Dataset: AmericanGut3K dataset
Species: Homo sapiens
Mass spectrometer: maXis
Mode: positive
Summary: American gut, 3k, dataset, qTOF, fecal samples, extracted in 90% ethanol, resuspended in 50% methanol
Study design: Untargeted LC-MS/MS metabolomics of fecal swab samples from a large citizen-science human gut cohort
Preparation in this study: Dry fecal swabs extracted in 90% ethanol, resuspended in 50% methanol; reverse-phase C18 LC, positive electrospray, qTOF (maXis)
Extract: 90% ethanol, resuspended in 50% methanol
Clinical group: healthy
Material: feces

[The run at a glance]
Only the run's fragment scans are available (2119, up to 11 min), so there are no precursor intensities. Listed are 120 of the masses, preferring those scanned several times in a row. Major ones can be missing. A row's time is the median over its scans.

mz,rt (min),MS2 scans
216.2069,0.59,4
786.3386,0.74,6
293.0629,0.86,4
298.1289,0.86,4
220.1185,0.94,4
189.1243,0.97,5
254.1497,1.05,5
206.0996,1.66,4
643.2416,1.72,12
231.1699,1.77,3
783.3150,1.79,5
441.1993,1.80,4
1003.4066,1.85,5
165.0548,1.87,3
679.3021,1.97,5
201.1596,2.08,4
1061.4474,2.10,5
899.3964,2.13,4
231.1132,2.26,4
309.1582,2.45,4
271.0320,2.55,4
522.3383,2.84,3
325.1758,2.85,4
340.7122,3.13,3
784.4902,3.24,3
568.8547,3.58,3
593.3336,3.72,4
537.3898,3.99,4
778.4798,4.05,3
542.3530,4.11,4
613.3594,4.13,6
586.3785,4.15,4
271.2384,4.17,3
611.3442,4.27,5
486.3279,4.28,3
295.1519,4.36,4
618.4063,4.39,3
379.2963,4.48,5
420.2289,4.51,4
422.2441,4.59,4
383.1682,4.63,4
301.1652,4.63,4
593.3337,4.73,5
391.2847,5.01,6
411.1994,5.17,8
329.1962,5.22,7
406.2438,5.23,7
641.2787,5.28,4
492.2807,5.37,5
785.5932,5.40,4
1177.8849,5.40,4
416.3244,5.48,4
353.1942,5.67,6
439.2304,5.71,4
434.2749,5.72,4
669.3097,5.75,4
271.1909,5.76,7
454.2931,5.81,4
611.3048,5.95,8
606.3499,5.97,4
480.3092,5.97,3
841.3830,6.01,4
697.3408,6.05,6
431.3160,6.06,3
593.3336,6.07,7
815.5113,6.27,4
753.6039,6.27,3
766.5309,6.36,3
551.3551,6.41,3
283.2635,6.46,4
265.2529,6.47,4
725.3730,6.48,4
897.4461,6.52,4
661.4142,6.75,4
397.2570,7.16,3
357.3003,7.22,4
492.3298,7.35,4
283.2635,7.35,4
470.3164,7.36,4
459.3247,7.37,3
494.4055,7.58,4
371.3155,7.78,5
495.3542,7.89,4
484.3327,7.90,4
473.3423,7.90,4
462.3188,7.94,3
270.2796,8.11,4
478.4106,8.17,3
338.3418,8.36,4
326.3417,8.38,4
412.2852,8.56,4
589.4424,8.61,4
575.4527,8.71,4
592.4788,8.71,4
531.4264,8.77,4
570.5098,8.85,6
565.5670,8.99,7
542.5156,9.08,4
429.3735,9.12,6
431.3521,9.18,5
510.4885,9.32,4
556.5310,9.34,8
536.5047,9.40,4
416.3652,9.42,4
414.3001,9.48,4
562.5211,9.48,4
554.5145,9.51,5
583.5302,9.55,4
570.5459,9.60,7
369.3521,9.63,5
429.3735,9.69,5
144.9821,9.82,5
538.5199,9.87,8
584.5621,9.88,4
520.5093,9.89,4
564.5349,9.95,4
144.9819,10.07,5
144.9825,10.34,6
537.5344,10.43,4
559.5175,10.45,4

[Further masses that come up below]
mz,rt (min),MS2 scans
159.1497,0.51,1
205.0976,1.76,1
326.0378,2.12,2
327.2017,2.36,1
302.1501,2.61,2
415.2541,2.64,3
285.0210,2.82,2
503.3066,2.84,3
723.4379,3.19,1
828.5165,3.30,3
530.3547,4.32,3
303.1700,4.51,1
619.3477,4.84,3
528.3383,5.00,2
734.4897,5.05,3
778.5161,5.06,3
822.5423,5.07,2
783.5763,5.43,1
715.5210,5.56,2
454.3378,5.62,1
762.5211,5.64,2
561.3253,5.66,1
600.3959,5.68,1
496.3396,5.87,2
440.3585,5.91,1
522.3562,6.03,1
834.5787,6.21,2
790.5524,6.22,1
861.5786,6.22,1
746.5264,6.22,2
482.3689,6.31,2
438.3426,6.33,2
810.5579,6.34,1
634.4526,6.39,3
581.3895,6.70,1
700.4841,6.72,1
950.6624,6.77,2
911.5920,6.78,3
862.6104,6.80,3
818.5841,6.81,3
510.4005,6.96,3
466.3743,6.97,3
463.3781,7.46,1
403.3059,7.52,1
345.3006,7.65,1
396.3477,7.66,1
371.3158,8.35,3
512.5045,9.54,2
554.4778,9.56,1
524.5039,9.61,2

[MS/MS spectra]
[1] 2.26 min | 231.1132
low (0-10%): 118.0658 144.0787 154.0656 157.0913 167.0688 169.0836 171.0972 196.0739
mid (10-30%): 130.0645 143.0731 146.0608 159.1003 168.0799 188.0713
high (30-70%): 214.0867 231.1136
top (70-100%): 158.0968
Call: Level 2: Tetrahydroharman-3-carboxylic acid | C13H14N2O2 | [M+H]+ | CC1NC(C(=O)O)Cc2c1[nH]c1ccccc21.
Annotated peaks:
- m/z 118.0658 C8H8N+
- m/z 130.0645 C9H8N+ indolylmethyl (quinolinium)
- m/z 143.0731 C10H9N+•
- m/z 146.0608 C9H8NO+ loss of C4H7NO
- m/z 154.0656 C11H8N+ loss of C2H7NO2
- m/z 158.0968 C11H12N+ loss of C2H3NO2
- m/z 188.0713 C11H10NO2+ loss of C2H5N
- m/z 214.0867 C13H12NO2+ loss of NH3
- m/z 231.1136 C13H15N2O2+ precursor

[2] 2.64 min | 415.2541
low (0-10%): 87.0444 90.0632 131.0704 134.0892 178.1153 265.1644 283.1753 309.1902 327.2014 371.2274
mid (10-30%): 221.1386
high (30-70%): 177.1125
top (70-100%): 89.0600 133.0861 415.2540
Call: Nonaethylene glycol, C18H38O10, [M+H]+, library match (level 2). SMILES OCCOCCOCCOCCOCCOCCOCCOCCOCCO.
Annotated peaks:
- m/z 87.0444 C4H7O2+
- m/z 89.0600 C4H9O2+ (*CCOCCO)
- m/z 131.0704 C6H11O3+
- m/z 177.1125 C8H17O4+ (*CCOCCOCCOCCO)
- m/z 221.1386 C10H21O5+ (*CCOCCOCCOCCOCCO)
- m/z 265.1644 C12H25O6+ (*CCOCCOCCOCCOCCOCCO)
- m/z 283.1753 C12H27O7+ (*OCCOCCOCCOCCOCCOCCO)
- m/z 327.2014 C14H31O8+ (*OCCOCCOCCOCCOCCOCCOCCO)
- m/z 371.2274 C16H35O9+ loss of C2H4O
- m/z 415.2540 C18H39O10+ precursor

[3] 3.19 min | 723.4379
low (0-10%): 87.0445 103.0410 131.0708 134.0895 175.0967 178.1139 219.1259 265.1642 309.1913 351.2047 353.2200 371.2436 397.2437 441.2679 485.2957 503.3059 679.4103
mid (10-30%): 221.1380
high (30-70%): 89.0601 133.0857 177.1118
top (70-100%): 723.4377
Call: [M+H]+ of C32H66O17; best candidate, uncertain: HO-PEG16-OH, OCCOCCOCCOCCOCCOCCOCCOCCOCCOCCOCCOCCOCCOCCOCCOCCO. Confidence 0.70.
Candidates for C32H66O17 [M+H]+, with the chance of each:
- HO-PEG16-OH, OCCOCCOCCOCCOCCOCCOCCOCCOCCOCCOCCOCCOCCOCCOCCOCCO 70%
- not listed 30%
Annotated peaks:
- m/z 87.0445 C4H7O2+
- m/z 89.0601 C4H9O2+
- m/z 131.0708 C6H11O3+
- m/z 175.0967 C8H15O4+
- m/z 177.1118 C8H17O4+
- m/z 221.1380 C10H21O5+
- m/z 265.1642 C12H25O6+
- m/z 309.1913 C14H29O7+
- m/z 397.2437 C18H37O9+
- m/z 485.2957 C22H45O11+
- m/z 679.4103 C30H63O16+ loss of C2H4O
- m/z 723.4377 C32H67O17+ precursor

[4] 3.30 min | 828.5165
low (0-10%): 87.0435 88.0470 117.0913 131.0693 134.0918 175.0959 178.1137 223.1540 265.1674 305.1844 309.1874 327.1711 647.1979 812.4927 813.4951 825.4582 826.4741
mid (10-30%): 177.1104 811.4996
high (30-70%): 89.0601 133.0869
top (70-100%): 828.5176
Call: [M+NH4]+ of C36H74O19; best candidate, uncertain: OCCOCCOCCOCCOCCOCCOCCOCCOCCOCCOCCOCCOCCOCCOCCOCCOCCOCCO. A better scan would help confirm this. Confidence 0.65.
Candidates for C36H74O19 [M+NH4]+, with the chance of each:
- OCCOCCOCCOCCOCCOCCOCCOCCOCCOCCOCCOCCOCCOCCOCCOCCOCCOCCO 65%
- not listed 35%
Annotated peaks:
- m/z 87.0435 C4H7O2+
- m/z 89.0601 C4H9O2+
- m/z 117.0913 C6H13O2+
- m/z 175.0959 C8H15O4+
- m/z 223.1540 C10H23O5+
- m/z 828.5176 C36H78NO19+ precursor

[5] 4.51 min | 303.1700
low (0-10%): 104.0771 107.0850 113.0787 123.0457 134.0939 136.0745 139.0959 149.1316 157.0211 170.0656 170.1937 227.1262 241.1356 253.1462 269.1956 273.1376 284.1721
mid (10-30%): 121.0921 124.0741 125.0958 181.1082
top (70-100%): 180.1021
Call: [M+H]+ of C17H22N2O3; a weak lead is CCC1=C(C)C(=O)NC1=Cc1[nH]c(C)c(CCC(=O)O)c1C or something close to it. A better scan would help confirm this. Confidence 0.51.
Candidates for C17H22N2O3 [M+H]+, with the chance of each:
- CCC1=C(C)C(=O)NC1=Cc1[nH]c(C)c(CCC(=O)O)c1C 18%
- CCC1=C(CC)C(=Cc2[nH]cc(CCC(=O)O)c2C)NC1=O 4%
- CCC1=C(C)C(=O)NC1=Cc1cc(C)c(CCCC(=O)O)[nH]1 3%
- not listed 75%
Annotated peaks:
- m/z 107.0850 C8H11+
- m/z 125.0958 C8H13O+
- m/z 180.1021 C10H14NO2+

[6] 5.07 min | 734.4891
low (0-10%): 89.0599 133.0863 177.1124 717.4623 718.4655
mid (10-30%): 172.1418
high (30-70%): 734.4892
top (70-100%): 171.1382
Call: Likely CCCCCCCC(=O)OCCOCCOCCOCCOCCOCCOCCOCCOCCOCCOCCOCCOCCO (C34H68O15, [M+NH4]+). Confidence 0.74.
Candidates for C34H68O15 [M+NH4]+, with the chance of each:
- CCCCCCCC(=O)OCCOCCOCCOCCOCCOCCOCCOCCOCCOCCOCCOCCOCCO 74%
- CCCCC(CC)C(=O)OCCOCCOCCOCCOCCOCCOCCOCCOCCOCCOCCOCCOCCO 4%
- not listed 22%
Annotated peaks:
- m/z 89.0599 C4H9O2+ (*CCOCCO)
- m/z 171.1382 C10H19O2+ (*CCOC(=O)CCCCCCC)
- m/z 717.4623 C34H69O15+ loss of NH3
- m/z 734.4892 C34H72NO15+ precursor

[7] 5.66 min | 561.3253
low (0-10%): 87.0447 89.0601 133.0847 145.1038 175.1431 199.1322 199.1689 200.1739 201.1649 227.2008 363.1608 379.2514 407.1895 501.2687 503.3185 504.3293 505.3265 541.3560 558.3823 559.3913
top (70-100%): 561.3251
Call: Likely CCCCCCCCCC(=O)OCCOCCOCCOCCOCCOCCOCCOCC(=O)O (C26H50O11, [M+Na]+). Confidence 0.72.
Candidates for C26H50O11 [M+Na]+, with the chance of each:
- CCCCCCCCCC(=O)OCCOCCOCCOCCOCCOCCOCCOCC(=O)O 72%
- not listed 28%
Annotated peaks:
- m/z 87.0447 C4H7O2+
- m/z 89.0601 C4H9O2+
- m/z 199.1322 C11H19O3+
- m/z 199.1689 C12H23O2+ (*CCOC(=O)CCCCCCCCC)
- m/z 201.1649 C15H21+
- m/z 227.2008 C14H27O2+
- m/z 407.1895 C16H32NaO10+
- m/z 501.2687 C23H42NaO10+ loss of C3H8O
- m/z 503.3185 C24H48NaO9+ loss of C2H2O2
- m/z 561.3251 C26H50NaO11+ precursor

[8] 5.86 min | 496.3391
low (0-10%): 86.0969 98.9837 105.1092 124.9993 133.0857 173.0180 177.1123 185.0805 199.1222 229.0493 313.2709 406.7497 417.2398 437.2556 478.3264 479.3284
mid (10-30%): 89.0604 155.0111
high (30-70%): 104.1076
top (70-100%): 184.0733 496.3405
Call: Level 3: LPC 16:0 | C24H50NO7P | [M+H]+.
Annotated peaks:
- m/z 86.0969 C5H12N+
- m/z 98.9837 H4O4P+
- m/z 104.1076 C5H14NO+
- m/z 124.9993 C2H6O4P+
- m/z 155.0111 C3H8O5P+
- m/z 184.0733 C5H15NO4P+
- m/z 185.0805 C9H13O4+
- m/z 496.3405 C24H51NO7P+ precursor

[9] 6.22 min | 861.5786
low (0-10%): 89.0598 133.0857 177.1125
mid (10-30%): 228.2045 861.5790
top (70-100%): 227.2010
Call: [M+H]+ of C42H84O17; a weak lead is CCCCCCCCCCCC(=O)OCCOCCOCCOCCOCCOCCOCCOCCOCCOCCOCCOCCOCCOCCOCCO or something close to it. Confidence 0.62.
Annotated peaks:
- m/z 89.0598 C4H9O2+
- m/z 177.1125 C8H17O4+
- m/z 227.2010 C14H27O2+
- m/z 861.5790 C42H85O17+ precursor

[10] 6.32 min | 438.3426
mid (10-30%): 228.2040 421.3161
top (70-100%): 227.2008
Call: [M+NH4]+ of C22H44O7; probably CCCCCCCCCCCC(=O)OCCOCCOCCOCCOCCO or a near isomer. Confidence 0.75. Class: Fatty Acyls.
Annotated peaks:
- m/z 227.2008 C14H27O2+
- m/z 421.3161 C22H45O7+ loss of NH3

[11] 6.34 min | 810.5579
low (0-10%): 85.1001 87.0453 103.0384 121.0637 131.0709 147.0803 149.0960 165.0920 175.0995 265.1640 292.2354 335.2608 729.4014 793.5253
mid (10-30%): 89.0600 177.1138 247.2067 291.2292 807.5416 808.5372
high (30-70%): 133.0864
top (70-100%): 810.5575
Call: [M+NH4]+ of C41H76O14; best candidate, uncertain: CCCCCCCCCc1ccc(OCCOCCOCCOCCOCCOCCOCCOCCOCCOCCOCCOCCOCCO)cc1. A better scan would help confirm this. Confidence 0.62.
Candidates for C41H76O14 [M+NH4]+, with the chance of each:
- CCCCCCCCCc1ccc(OCCOCCOCCOCCOCCOCCOCCOCCOCCOCCOCCOCCOCCO)cc1 62%
- not listed 38%
Annotated peaks:
- m/z 89.0600 C4H9O2+
- m/z 103.0384 C4H7O3+
- m/z 131.0709 C6H11O3+
- m/z 147.0803 C10H11O+
- m/z 149.0960 C10H13O+
- m/z 165.0920 C10H13O2+
- m/z 175.0995 C11H13NO+•
- m/z 247.2067 C17H27O+
- m/z 265.1640 C12H25O6+
- m/z 335.2608 C24H33N+•
- m/z 810.5575 C41H80NO14+ precursor

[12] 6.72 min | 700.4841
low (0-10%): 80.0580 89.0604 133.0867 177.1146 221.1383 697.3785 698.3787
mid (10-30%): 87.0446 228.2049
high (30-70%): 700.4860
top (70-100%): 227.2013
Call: [M+NH4]+ of C34H66O13; probably CCCCCCCCCCCC(=O)OCCOCCOCCOCCOCCOCCOCCOCCOCCOCCOC(C)=O or a near isomer. Confidence 0.76. Class: Fatty Acyls.
Annotated peaks:
- m/z 87.0446 C4H7O2+
- m/z 227.2013 C14H27O2+
- m/z 700.4860 C34H70NO13+ precursor

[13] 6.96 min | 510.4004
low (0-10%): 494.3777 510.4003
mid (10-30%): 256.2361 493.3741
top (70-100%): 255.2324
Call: [M+NH4]+ of C26H52O8; a weak lead is CCCCCCCCCCCCCC(=O)OCCOCCOCCOCCOCCOCCO or something close to it. Confidence 0.60.
Annotated peaks:
- m/z 255.2324 C16H31O2+
- m/z 493.3741 C26H53O8+ loss of NH3
- m/z 510.4003 C26H56NO8+ precursor

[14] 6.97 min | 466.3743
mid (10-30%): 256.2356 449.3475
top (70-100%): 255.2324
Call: [M+NH4]+ of C24H48O7; a weak lead is CCCCCCCCCCCCCC(=O)OCCOCCOCCOCCOCCO or something close to it. Confidence 0.67.
Annotated peaks:
- m/z 255.2324 C16H31O2+
- m/z 449.3475 C24H49O7+ loss of NH3

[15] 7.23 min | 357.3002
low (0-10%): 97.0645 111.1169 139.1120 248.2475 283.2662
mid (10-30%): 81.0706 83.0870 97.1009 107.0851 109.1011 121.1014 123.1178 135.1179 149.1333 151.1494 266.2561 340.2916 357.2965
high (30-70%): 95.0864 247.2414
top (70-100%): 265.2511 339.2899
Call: MG 18:1, C21H40O4, [M+H]+ (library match). The chain is known only by its carbons and double bonds.
Annotated peaks:
- m/z 81.0706 C6H9+
- m/z 95.0864 C7H11+
- m/z 97.0645 C6H9O+
- m/z 97.1009 C7H13+
- m/z 107.0851 C8H11+
- m/z 109.1011 C8H13+
- m/z 111.1169 C8H15+
- m/z 121.1014 C9H13+
- m/z 123.1178 C9H15+
- m/z 135.1179 C10H15+
- m/z 139.1120 C9H15O+
- m/z 149.1333 C11H17+
- m/z 151.1494 C11H19+
- m/z 339.2899 C21H39O3+ loss of H2O
- m/z 357.2965 C21H41O4+ precursor

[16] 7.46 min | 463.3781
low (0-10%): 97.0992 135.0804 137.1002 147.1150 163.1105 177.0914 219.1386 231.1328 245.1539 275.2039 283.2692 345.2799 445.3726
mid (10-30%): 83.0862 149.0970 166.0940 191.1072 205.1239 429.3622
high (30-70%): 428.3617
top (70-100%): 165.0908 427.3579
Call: [M+H]+ of C29H50O4; a weak lead is Cc1c(C)c2c(c(C)c1O)CCC(C)(CCCC(C)CCCC(C)(O)CCCC(C)(C)O)O2 or something close to it. Confidence 0.51.
Candidates for C29H50O4 [M+H]+, with the chance of each:
- Cc1c(C)c2c(c(C)c1O)CCC(C)(CCCC(C)CCCC(C)(O)CCCC(C)(C)O)O2 37%
- CC1=C(C)C(=O)C(CCC(C)(O)CCCC(C)CCCC(C)CCCC(C)(C)O)=C(C)C1=O 10%
- Cc1c(C)c2c(c(C)c1O)CCC(C)(CCCC(C)CC(O)CC(C)CCCC(C)(C)O)O2 9%
- Cc1c(C)c2c(c(C)c1O)CC(O)C(C)(CCCC(C)CCCC(C)CCCC(C)CO)O2 (in silico) 4%
- not listed 40%
Annotated peaks:
- m/z 83.0862 C6H11+
- m/z 135.0804 C9H11O+
- m/z 149.0970 C10H13O+
- m/z 165.0908 C10H13O2+
- m/z 177.0914 C11H13O2+
- m/z 191.1072 C12H15O2+
- m/z 219.1386 C14H19O2+
- m/z 245.1539 C16H21O2+
- m/z 345.2799 C23H37O2+
- m/z 427.3579 C29H47O2+ loss of 2 H2O

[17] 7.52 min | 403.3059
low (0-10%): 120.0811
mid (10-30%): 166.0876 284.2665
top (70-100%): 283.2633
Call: [M+H]+ of C22H42O6; probably 2-[2-(2-hexadecanoyloxyethoxy)ethoxy]acetic acid, CCCCCCCCCCCCCCCC(=O)OCCOCCOCC(=O)O or a near isomer. Confidence 0.72.
Annotated peaks:
- m/z 283.2633 C18H35O2+

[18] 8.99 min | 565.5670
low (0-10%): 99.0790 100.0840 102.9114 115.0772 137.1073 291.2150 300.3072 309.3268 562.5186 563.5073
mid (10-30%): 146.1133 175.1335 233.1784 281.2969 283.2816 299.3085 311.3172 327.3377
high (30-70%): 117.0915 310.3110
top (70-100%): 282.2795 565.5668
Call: [M+H]+ of C36H72N2O2; probably N-[2-(hexadecanoylamino)ethyl]octadecanamide, CCCCCCCCCCCCCCCCCC(=O)NCCNC(=O)CCCCCCCCCCCCCCC or a near isomer. Confidence 0.77.
Annotated peaks:
- m/z 117.0915 C6H13O2+
- m/z 137.1073 C8H13N2+
- m/z 282.2795 C18H36NO+
- m/z 309.3268 C20H41N2+
- m/z 310.3110 C20H40NO+
- m/z 327.3377 C20H43N2O+
- m/z 565.5668 C36H73N2O2+ precursor

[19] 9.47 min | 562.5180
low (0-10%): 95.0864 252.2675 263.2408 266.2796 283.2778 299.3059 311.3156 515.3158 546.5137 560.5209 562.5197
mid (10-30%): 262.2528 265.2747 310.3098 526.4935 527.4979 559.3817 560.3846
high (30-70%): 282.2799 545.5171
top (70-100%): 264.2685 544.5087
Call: The fragments point to ceramide: Cer 18:1;O2/18:2, C36H67NO3, [M+H]+.
Annotated peaks:
- m/z 262.2528 C18H32N+
- m/z 264.2685 C18H34N+
- m/z 282.2799 C18H36NO+
- m/z 544.5087 C36H66NO2+ loss of H2O
- m/z 545.5171 C36H67NO2+•
- m/z 562.5197 C36H68NO3+ precursor

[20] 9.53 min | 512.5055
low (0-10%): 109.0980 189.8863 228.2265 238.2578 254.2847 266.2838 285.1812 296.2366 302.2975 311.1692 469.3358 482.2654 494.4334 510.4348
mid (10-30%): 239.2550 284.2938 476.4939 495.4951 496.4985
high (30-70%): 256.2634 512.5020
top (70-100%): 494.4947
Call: Tentatively the lipid Cer 32:0;O2 (C32H65NO3, [M+H]+). Confidence 0.58.
Annotated peaks:
- m/z 254.2847 C17H36N+
- m/z 256.2634 C16H34NO+
- m/z 266.2838 C18H36N+
- m/z 494.4947 C32H64NO2+ loss of H2O
- m/z 512.5020 C32H66NO3+ precursor

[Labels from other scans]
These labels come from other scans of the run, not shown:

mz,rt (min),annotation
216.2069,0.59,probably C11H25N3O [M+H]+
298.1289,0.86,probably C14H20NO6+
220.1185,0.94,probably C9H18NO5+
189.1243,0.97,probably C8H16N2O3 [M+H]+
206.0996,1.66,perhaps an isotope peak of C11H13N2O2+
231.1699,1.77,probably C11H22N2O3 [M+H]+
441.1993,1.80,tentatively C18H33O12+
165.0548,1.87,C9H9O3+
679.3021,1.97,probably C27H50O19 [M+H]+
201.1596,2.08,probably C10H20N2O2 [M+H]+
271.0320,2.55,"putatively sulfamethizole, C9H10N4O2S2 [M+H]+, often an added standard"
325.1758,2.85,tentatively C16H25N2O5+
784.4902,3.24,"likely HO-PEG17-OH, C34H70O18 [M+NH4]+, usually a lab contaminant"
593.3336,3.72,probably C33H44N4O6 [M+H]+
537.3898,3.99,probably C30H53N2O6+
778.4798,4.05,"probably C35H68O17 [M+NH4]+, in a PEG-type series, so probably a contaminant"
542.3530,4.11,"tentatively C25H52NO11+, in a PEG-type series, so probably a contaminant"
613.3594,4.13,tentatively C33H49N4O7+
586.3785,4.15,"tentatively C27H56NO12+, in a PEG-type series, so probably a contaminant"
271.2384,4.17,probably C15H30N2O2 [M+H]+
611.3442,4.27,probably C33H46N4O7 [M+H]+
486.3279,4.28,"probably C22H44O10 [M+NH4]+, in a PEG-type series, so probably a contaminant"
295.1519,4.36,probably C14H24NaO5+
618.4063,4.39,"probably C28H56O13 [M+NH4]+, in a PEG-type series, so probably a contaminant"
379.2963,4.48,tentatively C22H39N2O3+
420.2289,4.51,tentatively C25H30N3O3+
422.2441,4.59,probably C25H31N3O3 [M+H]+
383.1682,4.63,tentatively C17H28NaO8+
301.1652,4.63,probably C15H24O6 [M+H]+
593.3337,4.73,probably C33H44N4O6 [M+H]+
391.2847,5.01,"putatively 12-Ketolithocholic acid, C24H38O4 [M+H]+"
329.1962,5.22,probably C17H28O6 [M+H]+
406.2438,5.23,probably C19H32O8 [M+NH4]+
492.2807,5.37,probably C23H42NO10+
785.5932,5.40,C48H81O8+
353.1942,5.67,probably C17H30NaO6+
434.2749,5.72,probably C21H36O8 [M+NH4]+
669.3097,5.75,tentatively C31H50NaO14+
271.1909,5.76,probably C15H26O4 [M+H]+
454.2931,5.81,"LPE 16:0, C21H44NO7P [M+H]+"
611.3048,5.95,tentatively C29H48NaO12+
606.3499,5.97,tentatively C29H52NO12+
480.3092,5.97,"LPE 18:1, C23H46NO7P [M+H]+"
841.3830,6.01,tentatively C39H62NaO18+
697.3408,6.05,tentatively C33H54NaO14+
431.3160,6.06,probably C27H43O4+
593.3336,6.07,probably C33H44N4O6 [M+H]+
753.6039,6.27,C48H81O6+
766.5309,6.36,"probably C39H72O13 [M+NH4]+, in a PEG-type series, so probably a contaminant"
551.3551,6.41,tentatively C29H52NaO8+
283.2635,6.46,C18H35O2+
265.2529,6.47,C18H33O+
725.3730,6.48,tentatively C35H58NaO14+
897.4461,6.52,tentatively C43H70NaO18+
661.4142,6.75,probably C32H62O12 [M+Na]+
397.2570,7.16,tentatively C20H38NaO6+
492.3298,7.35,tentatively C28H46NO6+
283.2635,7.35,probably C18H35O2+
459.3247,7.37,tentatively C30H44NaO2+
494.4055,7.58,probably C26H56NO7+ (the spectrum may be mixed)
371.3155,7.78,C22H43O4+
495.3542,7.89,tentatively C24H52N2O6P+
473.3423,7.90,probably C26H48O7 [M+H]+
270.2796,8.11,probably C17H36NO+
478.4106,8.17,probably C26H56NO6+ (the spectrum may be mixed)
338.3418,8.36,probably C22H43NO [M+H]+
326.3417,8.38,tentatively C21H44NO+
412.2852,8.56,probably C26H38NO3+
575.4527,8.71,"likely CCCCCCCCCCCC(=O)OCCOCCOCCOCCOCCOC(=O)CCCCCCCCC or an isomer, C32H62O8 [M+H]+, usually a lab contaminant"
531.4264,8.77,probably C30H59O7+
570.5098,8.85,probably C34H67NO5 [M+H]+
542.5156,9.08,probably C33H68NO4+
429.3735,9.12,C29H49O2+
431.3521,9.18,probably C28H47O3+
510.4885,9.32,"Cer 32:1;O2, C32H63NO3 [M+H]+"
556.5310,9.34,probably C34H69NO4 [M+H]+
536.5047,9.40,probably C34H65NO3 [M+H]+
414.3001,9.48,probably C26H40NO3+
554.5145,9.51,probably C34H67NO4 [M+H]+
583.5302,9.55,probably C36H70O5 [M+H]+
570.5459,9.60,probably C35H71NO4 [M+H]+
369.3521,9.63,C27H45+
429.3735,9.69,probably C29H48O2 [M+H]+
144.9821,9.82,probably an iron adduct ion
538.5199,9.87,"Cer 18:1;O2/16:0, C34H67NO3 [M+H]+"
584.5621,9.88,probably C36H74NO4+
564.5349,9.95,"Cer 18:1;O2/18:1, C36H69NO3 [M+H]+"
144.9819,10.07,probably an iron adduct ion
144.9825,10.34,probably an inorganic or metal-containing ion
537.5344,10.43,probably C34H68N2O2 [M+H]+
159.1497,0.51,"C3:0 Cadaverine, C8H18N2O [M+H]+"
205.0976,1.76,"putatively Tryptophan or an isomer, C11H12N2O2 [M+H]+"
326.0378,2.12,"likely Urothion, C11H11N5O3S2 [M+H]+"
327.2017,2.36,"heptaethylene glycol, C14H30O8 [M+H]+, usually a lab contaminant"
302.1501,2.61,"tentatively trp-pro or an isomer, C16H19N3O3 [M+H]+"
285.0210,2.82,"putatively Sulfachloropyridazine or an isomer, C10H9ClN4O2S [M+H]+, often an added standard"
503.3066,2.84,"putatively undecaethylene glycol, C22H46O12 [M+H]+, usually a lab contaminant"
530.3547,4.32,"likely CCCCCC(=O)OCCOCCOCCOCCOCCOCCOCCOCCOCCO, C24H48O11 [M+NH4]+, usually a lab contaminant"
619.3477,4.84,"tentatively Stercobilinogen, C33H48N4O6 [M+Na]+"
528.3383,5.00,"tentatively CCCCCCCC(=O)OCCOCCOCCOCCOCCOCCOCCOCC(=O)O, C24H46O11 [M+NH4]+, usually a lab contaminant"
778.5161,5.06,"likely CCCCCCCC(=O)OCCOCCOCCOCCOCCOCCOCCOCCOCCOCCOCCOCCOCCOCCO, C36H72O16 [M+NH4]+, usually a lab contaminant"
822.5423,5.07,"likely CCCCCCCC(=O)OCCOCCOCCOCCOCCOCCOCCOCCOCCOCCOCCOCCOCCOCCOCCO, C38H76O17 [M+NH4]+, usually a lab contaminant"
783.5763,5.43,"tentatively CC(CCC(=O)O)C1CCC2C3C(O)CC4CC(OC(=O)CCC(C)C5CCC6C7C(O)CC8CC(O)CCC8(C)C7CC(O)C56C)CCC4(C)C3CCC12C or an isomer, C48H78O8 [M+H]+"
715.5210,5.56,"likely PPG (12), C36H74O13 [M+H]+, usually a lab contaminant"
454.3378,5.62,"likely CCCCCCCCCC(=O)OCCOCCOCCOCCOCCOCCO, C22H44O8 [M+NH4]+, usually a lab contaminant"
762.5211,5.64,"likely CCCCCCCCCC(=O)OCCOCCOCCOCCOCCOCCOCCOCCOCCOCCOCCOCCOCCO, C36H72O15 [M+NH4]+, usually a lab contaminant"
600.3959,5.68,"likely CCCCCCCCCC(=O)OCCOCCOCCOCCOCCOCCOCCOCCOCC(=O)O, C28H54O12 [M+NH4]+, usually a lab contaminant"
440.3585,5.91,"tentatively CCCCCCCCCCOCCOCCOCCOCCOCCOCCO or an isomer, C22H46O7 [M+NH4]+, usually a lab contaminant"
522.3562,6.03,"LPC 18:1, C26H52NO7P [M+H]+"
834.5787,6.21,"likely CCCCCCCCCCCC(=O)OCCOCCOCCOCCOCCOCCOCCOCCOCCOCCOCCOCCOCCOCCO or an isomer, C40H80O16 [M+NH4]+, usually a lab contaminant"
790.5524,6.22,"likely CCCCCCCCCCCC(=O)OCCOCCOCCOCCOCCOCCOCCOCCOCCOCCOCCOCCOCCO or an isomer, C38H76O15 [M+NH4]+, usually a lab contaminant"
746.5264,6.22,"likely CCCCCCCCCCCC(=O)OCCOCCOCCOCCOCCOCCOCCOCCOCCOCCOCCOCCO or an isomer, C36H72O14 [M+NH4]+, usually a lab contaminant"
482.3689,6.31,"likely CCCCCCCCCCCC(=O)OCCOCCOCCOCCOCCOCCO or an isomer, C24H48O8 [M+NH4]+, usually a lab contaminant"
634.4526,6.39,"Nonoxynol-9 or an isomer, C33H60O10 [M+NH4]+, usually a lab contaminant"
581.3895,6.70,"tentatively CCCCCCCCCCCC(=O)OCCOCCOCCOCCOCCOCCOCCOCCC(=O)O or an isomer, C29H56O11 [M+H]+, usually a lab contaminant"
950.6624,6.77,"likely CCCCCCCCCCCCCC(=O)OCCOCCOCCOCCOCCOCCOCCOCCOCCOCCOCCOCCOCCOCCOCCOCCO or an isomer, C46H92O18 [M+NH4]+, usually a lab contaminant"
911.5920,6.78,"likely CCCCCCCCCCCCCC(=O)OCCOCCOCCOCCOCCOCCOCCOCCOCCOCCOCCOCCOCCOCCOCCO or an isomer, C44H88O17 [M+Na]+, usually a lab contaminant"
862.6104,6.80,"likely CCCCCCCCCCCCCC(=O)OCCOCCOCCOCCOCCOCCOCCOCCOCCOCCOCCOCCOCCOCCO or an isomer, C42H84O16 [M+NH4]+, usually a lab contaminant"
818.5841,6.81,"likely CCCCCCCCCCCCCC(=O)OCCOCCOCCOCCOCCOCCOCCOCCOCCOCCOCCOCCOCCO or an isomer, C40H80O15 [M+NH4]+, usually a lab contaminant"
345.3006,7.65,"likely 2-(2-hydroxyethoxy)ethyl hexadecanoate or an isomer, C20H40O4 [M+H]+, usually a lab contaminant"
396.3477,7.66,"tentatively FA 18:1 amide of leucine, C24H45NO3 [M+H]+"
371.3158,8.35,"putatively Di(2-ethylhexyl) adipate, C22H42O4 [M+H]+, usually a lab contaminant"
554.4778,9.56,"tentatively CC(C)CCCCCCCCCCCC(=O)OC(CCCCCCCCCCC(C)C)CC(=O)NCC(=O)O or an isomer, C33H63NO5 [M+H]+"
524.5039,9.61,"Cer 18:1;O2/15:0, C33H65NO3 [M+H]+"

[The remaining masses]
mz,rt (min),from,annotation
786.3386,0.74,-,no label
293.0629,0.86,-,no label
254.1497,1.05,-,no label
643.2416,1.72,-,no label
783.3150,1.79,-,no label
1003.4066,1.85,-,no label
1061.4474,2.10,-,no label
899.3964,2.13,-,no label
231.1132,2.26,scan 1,"putatively Tetrahydroharman-3-carboxylic acid, C13H14N2O2 [M+H]+"
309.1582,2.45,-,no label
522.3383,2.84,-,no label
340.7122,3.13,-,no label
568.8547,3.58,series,"probably an ethoxylated polymer, one of a series 44.026 Da apart in neutral mass"
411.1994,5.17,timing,probably [M+Na]+ of the molecule that gives 406.2438 (C19H32O8)
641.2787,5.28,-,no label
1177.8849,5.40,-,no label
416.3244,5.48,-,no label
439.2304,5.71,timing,probably [M+Na]+ of the molecule that gives 434.2749 (C21H36O8)
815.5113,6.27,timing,"probably [M+Na]+ of the molecule that gives 810.5579 (C41H76O14), usually a lab contaminant"
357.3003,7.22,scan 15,"putatively MG 18:1, C21H40O4 [M+H]+"
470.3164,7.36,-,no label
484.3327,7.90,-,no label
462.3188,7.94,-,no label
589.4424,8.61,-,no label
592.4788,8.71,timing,"probably [M+NH4]+ of the molecule that gives 575.4527 (C32H62O8), usually a lab contaminant"
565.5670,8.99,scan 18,"likely N-[2-(hexadecanoylamino)ethyl]octadecanamide or an isomer, C36H72N2O2 [M+H]+, usually a lab contaminant"
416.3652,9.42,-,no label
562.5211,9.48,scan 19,"Cer 18:1;O2/18:2, C36H67NO3 [M+H]+"
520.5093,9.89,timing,probably [M+H-H2O]+ of the molecule that gives 538.5199 (Cer 18:1;O2/16:0)
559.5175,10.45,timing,probably [M+Na]+ of the molecule that gives 537.5344 (C34H68N2O2)
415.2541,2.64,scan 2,"putatively Nonaethylene glycol, C18H38O10 [M+H]+, usually a lab contaminant"
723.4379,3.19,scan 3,"tentatively HO-PEG16-OH, C32H66O17 [M+H]+, usually a lab contaminant"
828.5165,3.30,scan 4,"tentatively OCCOCCOCCOCCOCCOCCOCCOCCOCCOCCOCCOCCOCCOCCOCCOCCOCCOCCO, C36H74O19 [M+NH4]+, usually a lab contaminant"
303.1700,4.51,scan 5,"tentatively CCC1=C(C)C(=O)NC1=Cc1[nH]c(C)c(CCC(=O)O)c1C or an isomer, C17H22N2O3 [M+H]+"
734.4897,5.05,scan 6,"likely CCCCCCCC(=O)OCCOCCOCCOCCOCCOCCOCCOCCOCCOCCOCCOCCOCCO, C34H68O15 [M+NH4]+, usually a lab contaminant"
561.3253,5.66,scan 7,"likely CCCCCCCCCC(=O)OCCOCCOCCOCCOCCOCCOCCOCC(=O)O, C26H50O11 [M+Na]+, usually a lab contaminant"
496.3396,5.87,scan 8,"LPC 16:0, C24H50NO7P [M+H]+"
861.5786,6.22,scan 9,"tentatively CCCCCCCCCCCC(=O)OCCOCCOCCOCCOCCOCCOCCOCCOCCOCCOCCOCCOCCOCCOCCO or an isomer, C42H84O17 [M+H]+, usually a lab contaminant"
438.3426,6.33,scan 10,"likely CCCCCCCCCCCC(=O)OCCOCCOCCOCCOCCO or an isomer, C22H44O7 [M+NH4]+, usually a lab contaminant"
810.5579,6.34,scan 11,"tentatively CCCCCCCCCc1ccc(OCCOCCOCCOCCOCCOCCOCCOCCOCCOCCOCCOCCOCCO)cc1, C41H76O14 [M+NH4]+, usually a lab contaminant"
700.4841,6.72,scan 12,"likely CCCCCCCCCCCC(=O)OCCOCCOCCOCCOCCOCCOCCOCCOCCOCCOC(C)=O or an isomer, C34H66O13 [M+NH4]+, usually a lab contaminant"
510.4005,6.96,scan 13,"tentatively CCCCCCCCCCCCCC(=O)OCCOCCOCCOCCOCCOCCO or an isomer, C26H52O8 [M+NH4]+, usually a lab contaminant"
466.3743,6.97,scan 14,"tentatively CCCCCCCCCCCCCC(=O)OCCOCCOCCOCCOCCO or an isomer, C24H48O7 [M+NH4]+, usually a lab contaminant"
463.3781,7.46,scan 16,"tentatively Cc1c(C)c2c(c(C)c1O)CCC(C)(CCCC(C)CCCC(C)(O)CCCC(C)(C)O)O2 or an isomer, C29H50O4 [M+H]+"
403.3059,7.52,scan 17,"likely 2-[2-(2-hexadecanoyloxyethoxy)ethoxy]acetic acid or an isomer, C22H42O6 [M+H]+, usually a lab contaminant"
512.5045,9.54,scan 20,"tentatively Cer 32:0;O2, C32H65NO3 [M+H]+"

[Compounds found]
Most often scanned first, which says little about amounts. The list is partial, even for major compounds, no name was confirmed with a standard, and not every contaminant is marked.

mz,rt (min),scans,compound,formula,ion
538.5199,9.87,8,Cer 18:1;O2/16:0,C34H67NO3,[M+H]+
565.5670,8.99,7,"likely N-[2-(hexadecanoylamino)ethyl]octadecanamide or an isomer, usually a lab contaminant",C36H72N2O2,[M+H]+
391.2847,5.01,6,putatively 12-Ketolithocholic acid,C24H38O4,[M+H]+
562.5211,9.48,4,Cer 18:1;O2/18:2,C36H67NO3,[M+H]+
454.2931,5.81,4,LPE 16:0,C21H44NO7P,[M+H]+
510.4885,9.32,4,Cer 32:1;O2,C32H63NO3,[M+H]+
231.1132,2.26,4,putatively Tetrahydroharman-3-carboxylic acid,C13H14N2O2,[M+H]+
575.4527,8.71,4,"likely CCCCCCCCCCCC(=O)OCCOCCOCCOCCOCCOC(=O)CCCCCCCCC or an isomer, usually a lab contaminant",C32H62O8,[M+H]+
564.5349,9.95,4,Cer 18:1;O2/18:1,C36H69NO3,[M+H]+
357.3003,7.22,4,putatively MG 18:1,C21H40O4,[M+H]+
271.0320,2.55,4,"putatively sulfamethizole, often an added standard",C9H10N4O2S2,[M+H]+
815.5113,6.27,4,"tentatively CCCCCCCCCc1ccc(OCCOCCOCCOCCOCCOCCOCCOCCOCCOCCOCCOCCOCCO)cc1, usually a lab contaminant",C41H76O14,probably [M+Na]+
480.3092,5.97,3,LPE 18:1,C23H46NO7P,[M+H]+
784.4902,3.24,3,"likely HO-PEG17-OH, usually a lab contaminant",C34H70O18,[M+NH4]+
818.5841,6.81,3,"likely CCCCCCCCCCCCCC(=O)OCCOCCOCCOCCOCCOCCOCCOCCOCCOCCOCCOCCOCCO or an isomer, usually a lab contaminant",C40H80O15,[M+NH4]+
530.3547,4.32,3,"likely CCCCCC(=O)OCCOCCOCCOCCOCCOCCOCCOCCOCCO, usually a lab contaminant",C24H48O11,[M+NH4]+
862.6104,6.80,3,"likely CCCCCCCCCCCCCC(=O)OCCOCCOCCOCCOCCOCCOCCOCCOCCOCCOCCOCCOCCOCCO or an isomer, usually a lab contaminant",C42H84O16,[M+NH4]+
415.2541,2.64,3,"putatively Nonaethylene glycol, usually a lab contaminant",C18H38O10,[M+H]+
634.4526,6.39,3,"Nonoxynol-9 or an isomer, usually a lab contaminant",C33H60O10,[M+NH4]+
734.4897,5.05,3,"likely CCCCCCCC(=O)OCCOCCOCCOCCOCCOCCOCCOCCOCCOCCOCCOCCOCCO, usually a lab contaminant",C34H68O15,[M+NH4]+
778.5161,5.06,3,"likely CCCCCCCC(=O)OCCOCCOCCOCCOCCOCCOCCOCCOCCOCCOCCOCCOCCOCCO, usually a lab contaminant",C36H72O16,[M+NH4]+
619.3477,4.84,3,tentatively Stercobilinogen,C33H48N4O6,[M+Na]+
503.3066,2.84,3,"putatively undecaethylene glycol, usually a lab contaminant",C22H46O12,[M+H]+
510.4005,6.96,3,"tentatively CCCCCCCCCCCCCC(=O)OCCOCCOCCOCCOCCOCCO or an isomer, usually a lab contaminant",C26H52O8,[M+NH4]+
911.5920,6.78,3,"likely CCCCCCCCCCCCCC(=O)OCCOCCOCCOCCOCCOCCOCCOCCOCCOCCOCCOCCOCCOCCOCCO or an isomer, usually a lab contaminant",C44H88O17,[M+Na]+
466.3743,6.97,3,"tentatively CCCCCCCCCCCCCC(=O)OCCOCCOCCOCCOCCO or an isomer, usually a lab contaminant",C24H48O7,[M+NH4]+
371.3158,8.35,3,"putatively Di(2-ethylhexyl) adipate, usually a lab contaminant",C22H42O4,[M+H]+
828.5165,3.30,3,"tentatively OCCOCCOCCOCCOCCOCCOCCOCCOCCOCCOCCOCCOCCOCCOCCOCCOCCOCCO, usually a lab contaminant",C36H74O19,[M+NH4]+
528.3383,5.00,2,"tentatively CCCCCCCC(=O)OCCOCCOCCOCCOCCOCCOCCOCC(=O)O, usually a lab contaminant",C24H46O11,[M+NH4]+
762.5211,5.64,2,"likely CCCCCCCCCC(=O)OCCOCCOCCOCCOCCOCCOCCOCCOCCOCCOCCOCCOCCO, usually a lab contaminant",C36H72O15,[M+NH4]+
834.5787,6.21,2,"likely CCCCCCCCCCCC(=O)OCCOCCOCCOCCOCCOCCOCCOCCOCCOCCOCCOCCOCCOCCO or an isomer, usually a lab contaminant",C40H80O16,[M+NH4]+
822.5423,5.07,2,"likely CCCCCCCC(=O)OCCOCCOCCOCCOCCOCCOCCOCCOCCOCCOCCOCCOCCOCCOCCO, usually a lab contaminant",C38H76O17,[M+NH4]+
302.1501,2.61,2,tentatively trp-pro or an isomer,C16H19N3O3,[M+H]+
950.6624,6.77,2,"likely CCCCCCCCCCCCCC(=O)OCCOCCOCCOCCOCCOCCOCCOCCOCCOCCOCCOCCOCCOCCOCCOCCO or an isomer, usually a lab contaminant",C46H92O18,[M+NH4]+
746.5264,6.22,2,"likely CCCCCCCCCCCC(=O)OCCOCCOCCOCCOCCOCCOCCOCCOCCOCCOCCOCCO or an isomer, usually a lab contaminant",C36H72O14,[M+NH4]+
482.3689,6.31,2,"likely CCCCCCCCCCCC(=O)OCCOCCOCCOCCOCCOCCO or an isomer, usually a lab contaminant",C24H48O8,[M+NH4]+
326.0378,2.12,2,likely Urothion,C11H11N5O3S2,[M+H]+
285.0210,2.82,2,"putatively Sulfachloropyridazine or an isomer, often an added standard",C10H9ClN4O2S,[M+H]+
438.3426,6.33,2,"likely CCCCCCCCCCCC(=O)OCCOCCOCCOCCOCCO or an isomer, usually a lab contaminant",C22H44O7,[M+NH4]+
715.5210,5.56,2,"likely PPG (12), usually a lab contaminant",C36H74O13,[M+H]+
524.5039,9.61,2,Cer 18:1;O2/15:0,C33H65NO3,[M+H]+
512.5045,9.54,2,tentatively Cer 32:0;O2,C32H65NO3,[M+H]+
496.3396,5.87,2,LPC 16:0,C24H50NO7P,[M+H]+
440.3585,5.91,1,"tentatively CCCCCCCCCCOCCOCCOCCOCCOCCOCCO or an isomer, usually a lab contaminant",C22H46O7,[M+NH4]+
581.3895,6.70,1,"tentatively CCCCCCCCCCCC(=O)OCCOCCOCCOCCOCCOCCOCCOCCC(=O)O or an isomer, usually a lab contaminant",C29H56O11,[M+H]+
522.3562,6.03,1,LPC 18:1,C26H52NO7P,[M+H]+
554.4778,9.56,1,tentatively CC(C)CCCCCCCCCCCC(=O)OC(CCCCCCCCCCC(C)C)CC(=O)NCC(=O)O or an isomer,C33H63NO5,[M+H]+
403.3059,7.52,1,"likely 2-[2-(2-hexadecanoyloxyethoxy)ethoxy]acetic acid or an isomer, usually a lab contaminant",C22H42O6,[M+H]+
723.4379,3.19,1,"tentatively HO-PEG16-OH, usually a lab contaminant",C32H66O17,[M+H]+
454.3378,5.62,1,"likely CCCCCCCCCC(=O)OCCOCCOCCOCCOCCOCCO, usually a lab contaminant",C22H44O8,[M+NH4]+
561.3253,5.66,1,"likely CCCCCCCCCC(=O)OCCOCCOCCOCCOCCOCCOCCOCC(=O)O, usually a lab contaminant",C26H50O11,[M+Na]+
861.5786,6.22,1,"tentatively CCCCCCCCCCCC(=O)OCCOCCOCCOCCOCCOCCOCCOCCOCCOCCOCCOCCOCCOCCOCCO or an isomer, usually a lab contaminant",C42H84O17,[M+H]+
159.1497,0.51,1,C3:0 Cadaverine,C8H18N2O,[M+H]+
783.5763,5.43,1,tentatively CC(CCC(=O)O)C1CCC2C3C(O)CC4CC(OC(=O)CCC(C)C5CCC6C7C(O)CC8CC(O)CCC8(C)C7CC(O)C56C)CCC4(C)C3CCC12C or an isomer,C48H78O8,[M+H]+
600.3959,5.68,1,"likely CCCCCCCCCC(=O)OCCOCCOCCOCCOCCOCCOCCOCCOCC(=O)O, usually a lab contaminant",C28H54O12,[M+NH4]+
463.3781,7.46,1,tentatively Cc1c(C)c2c(c(C)c1O)CCC(C)(CCCC(C)CCCC(C)(O)CCCC(C)(C)O)O2 or an isomer,C29H50O4,[M+H]+
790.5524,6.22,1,"likely CCCCCCCCCCCC(=O)OCCOCCOCCOCCOCCOCCOCCOCCOCCOCCOCCOCCOCCO or an isomer, usually a lab contaminant",C38H76O15,[M+NH4]+
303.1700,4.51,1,tentatively CCC1=C(C)C(=O)NC1=Cc1[nH]c(C)c(CCC(=O)O)c1C or an isomer,C17H22N2O3,[M+H]+
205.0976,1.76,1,putatively Tryptophan or an isomer,C11H12N2O2,[M+H]+
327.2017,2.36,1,"heptaethylene glycol, usually a lab contaminant",C14H30O8,[M+H]+
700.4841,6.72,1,"likely CCCCCCCCCCCC(=O)OCCOCCOCCOCCOCCOCCOCCOCCOCCOCCOC(C)=O or an isomer, usually a lab contaminant",C34H66O13,[M+NH4]+
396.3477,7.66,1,tentatively FA 18:1 amide of leucine,C24H45NO3,[M+H]+
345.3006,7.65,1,"likely 2-(2-hydroxyethoxy)ethyl hexadecanoate or an isomer, usually a lab contaminant",C20H40O4,[M+H]+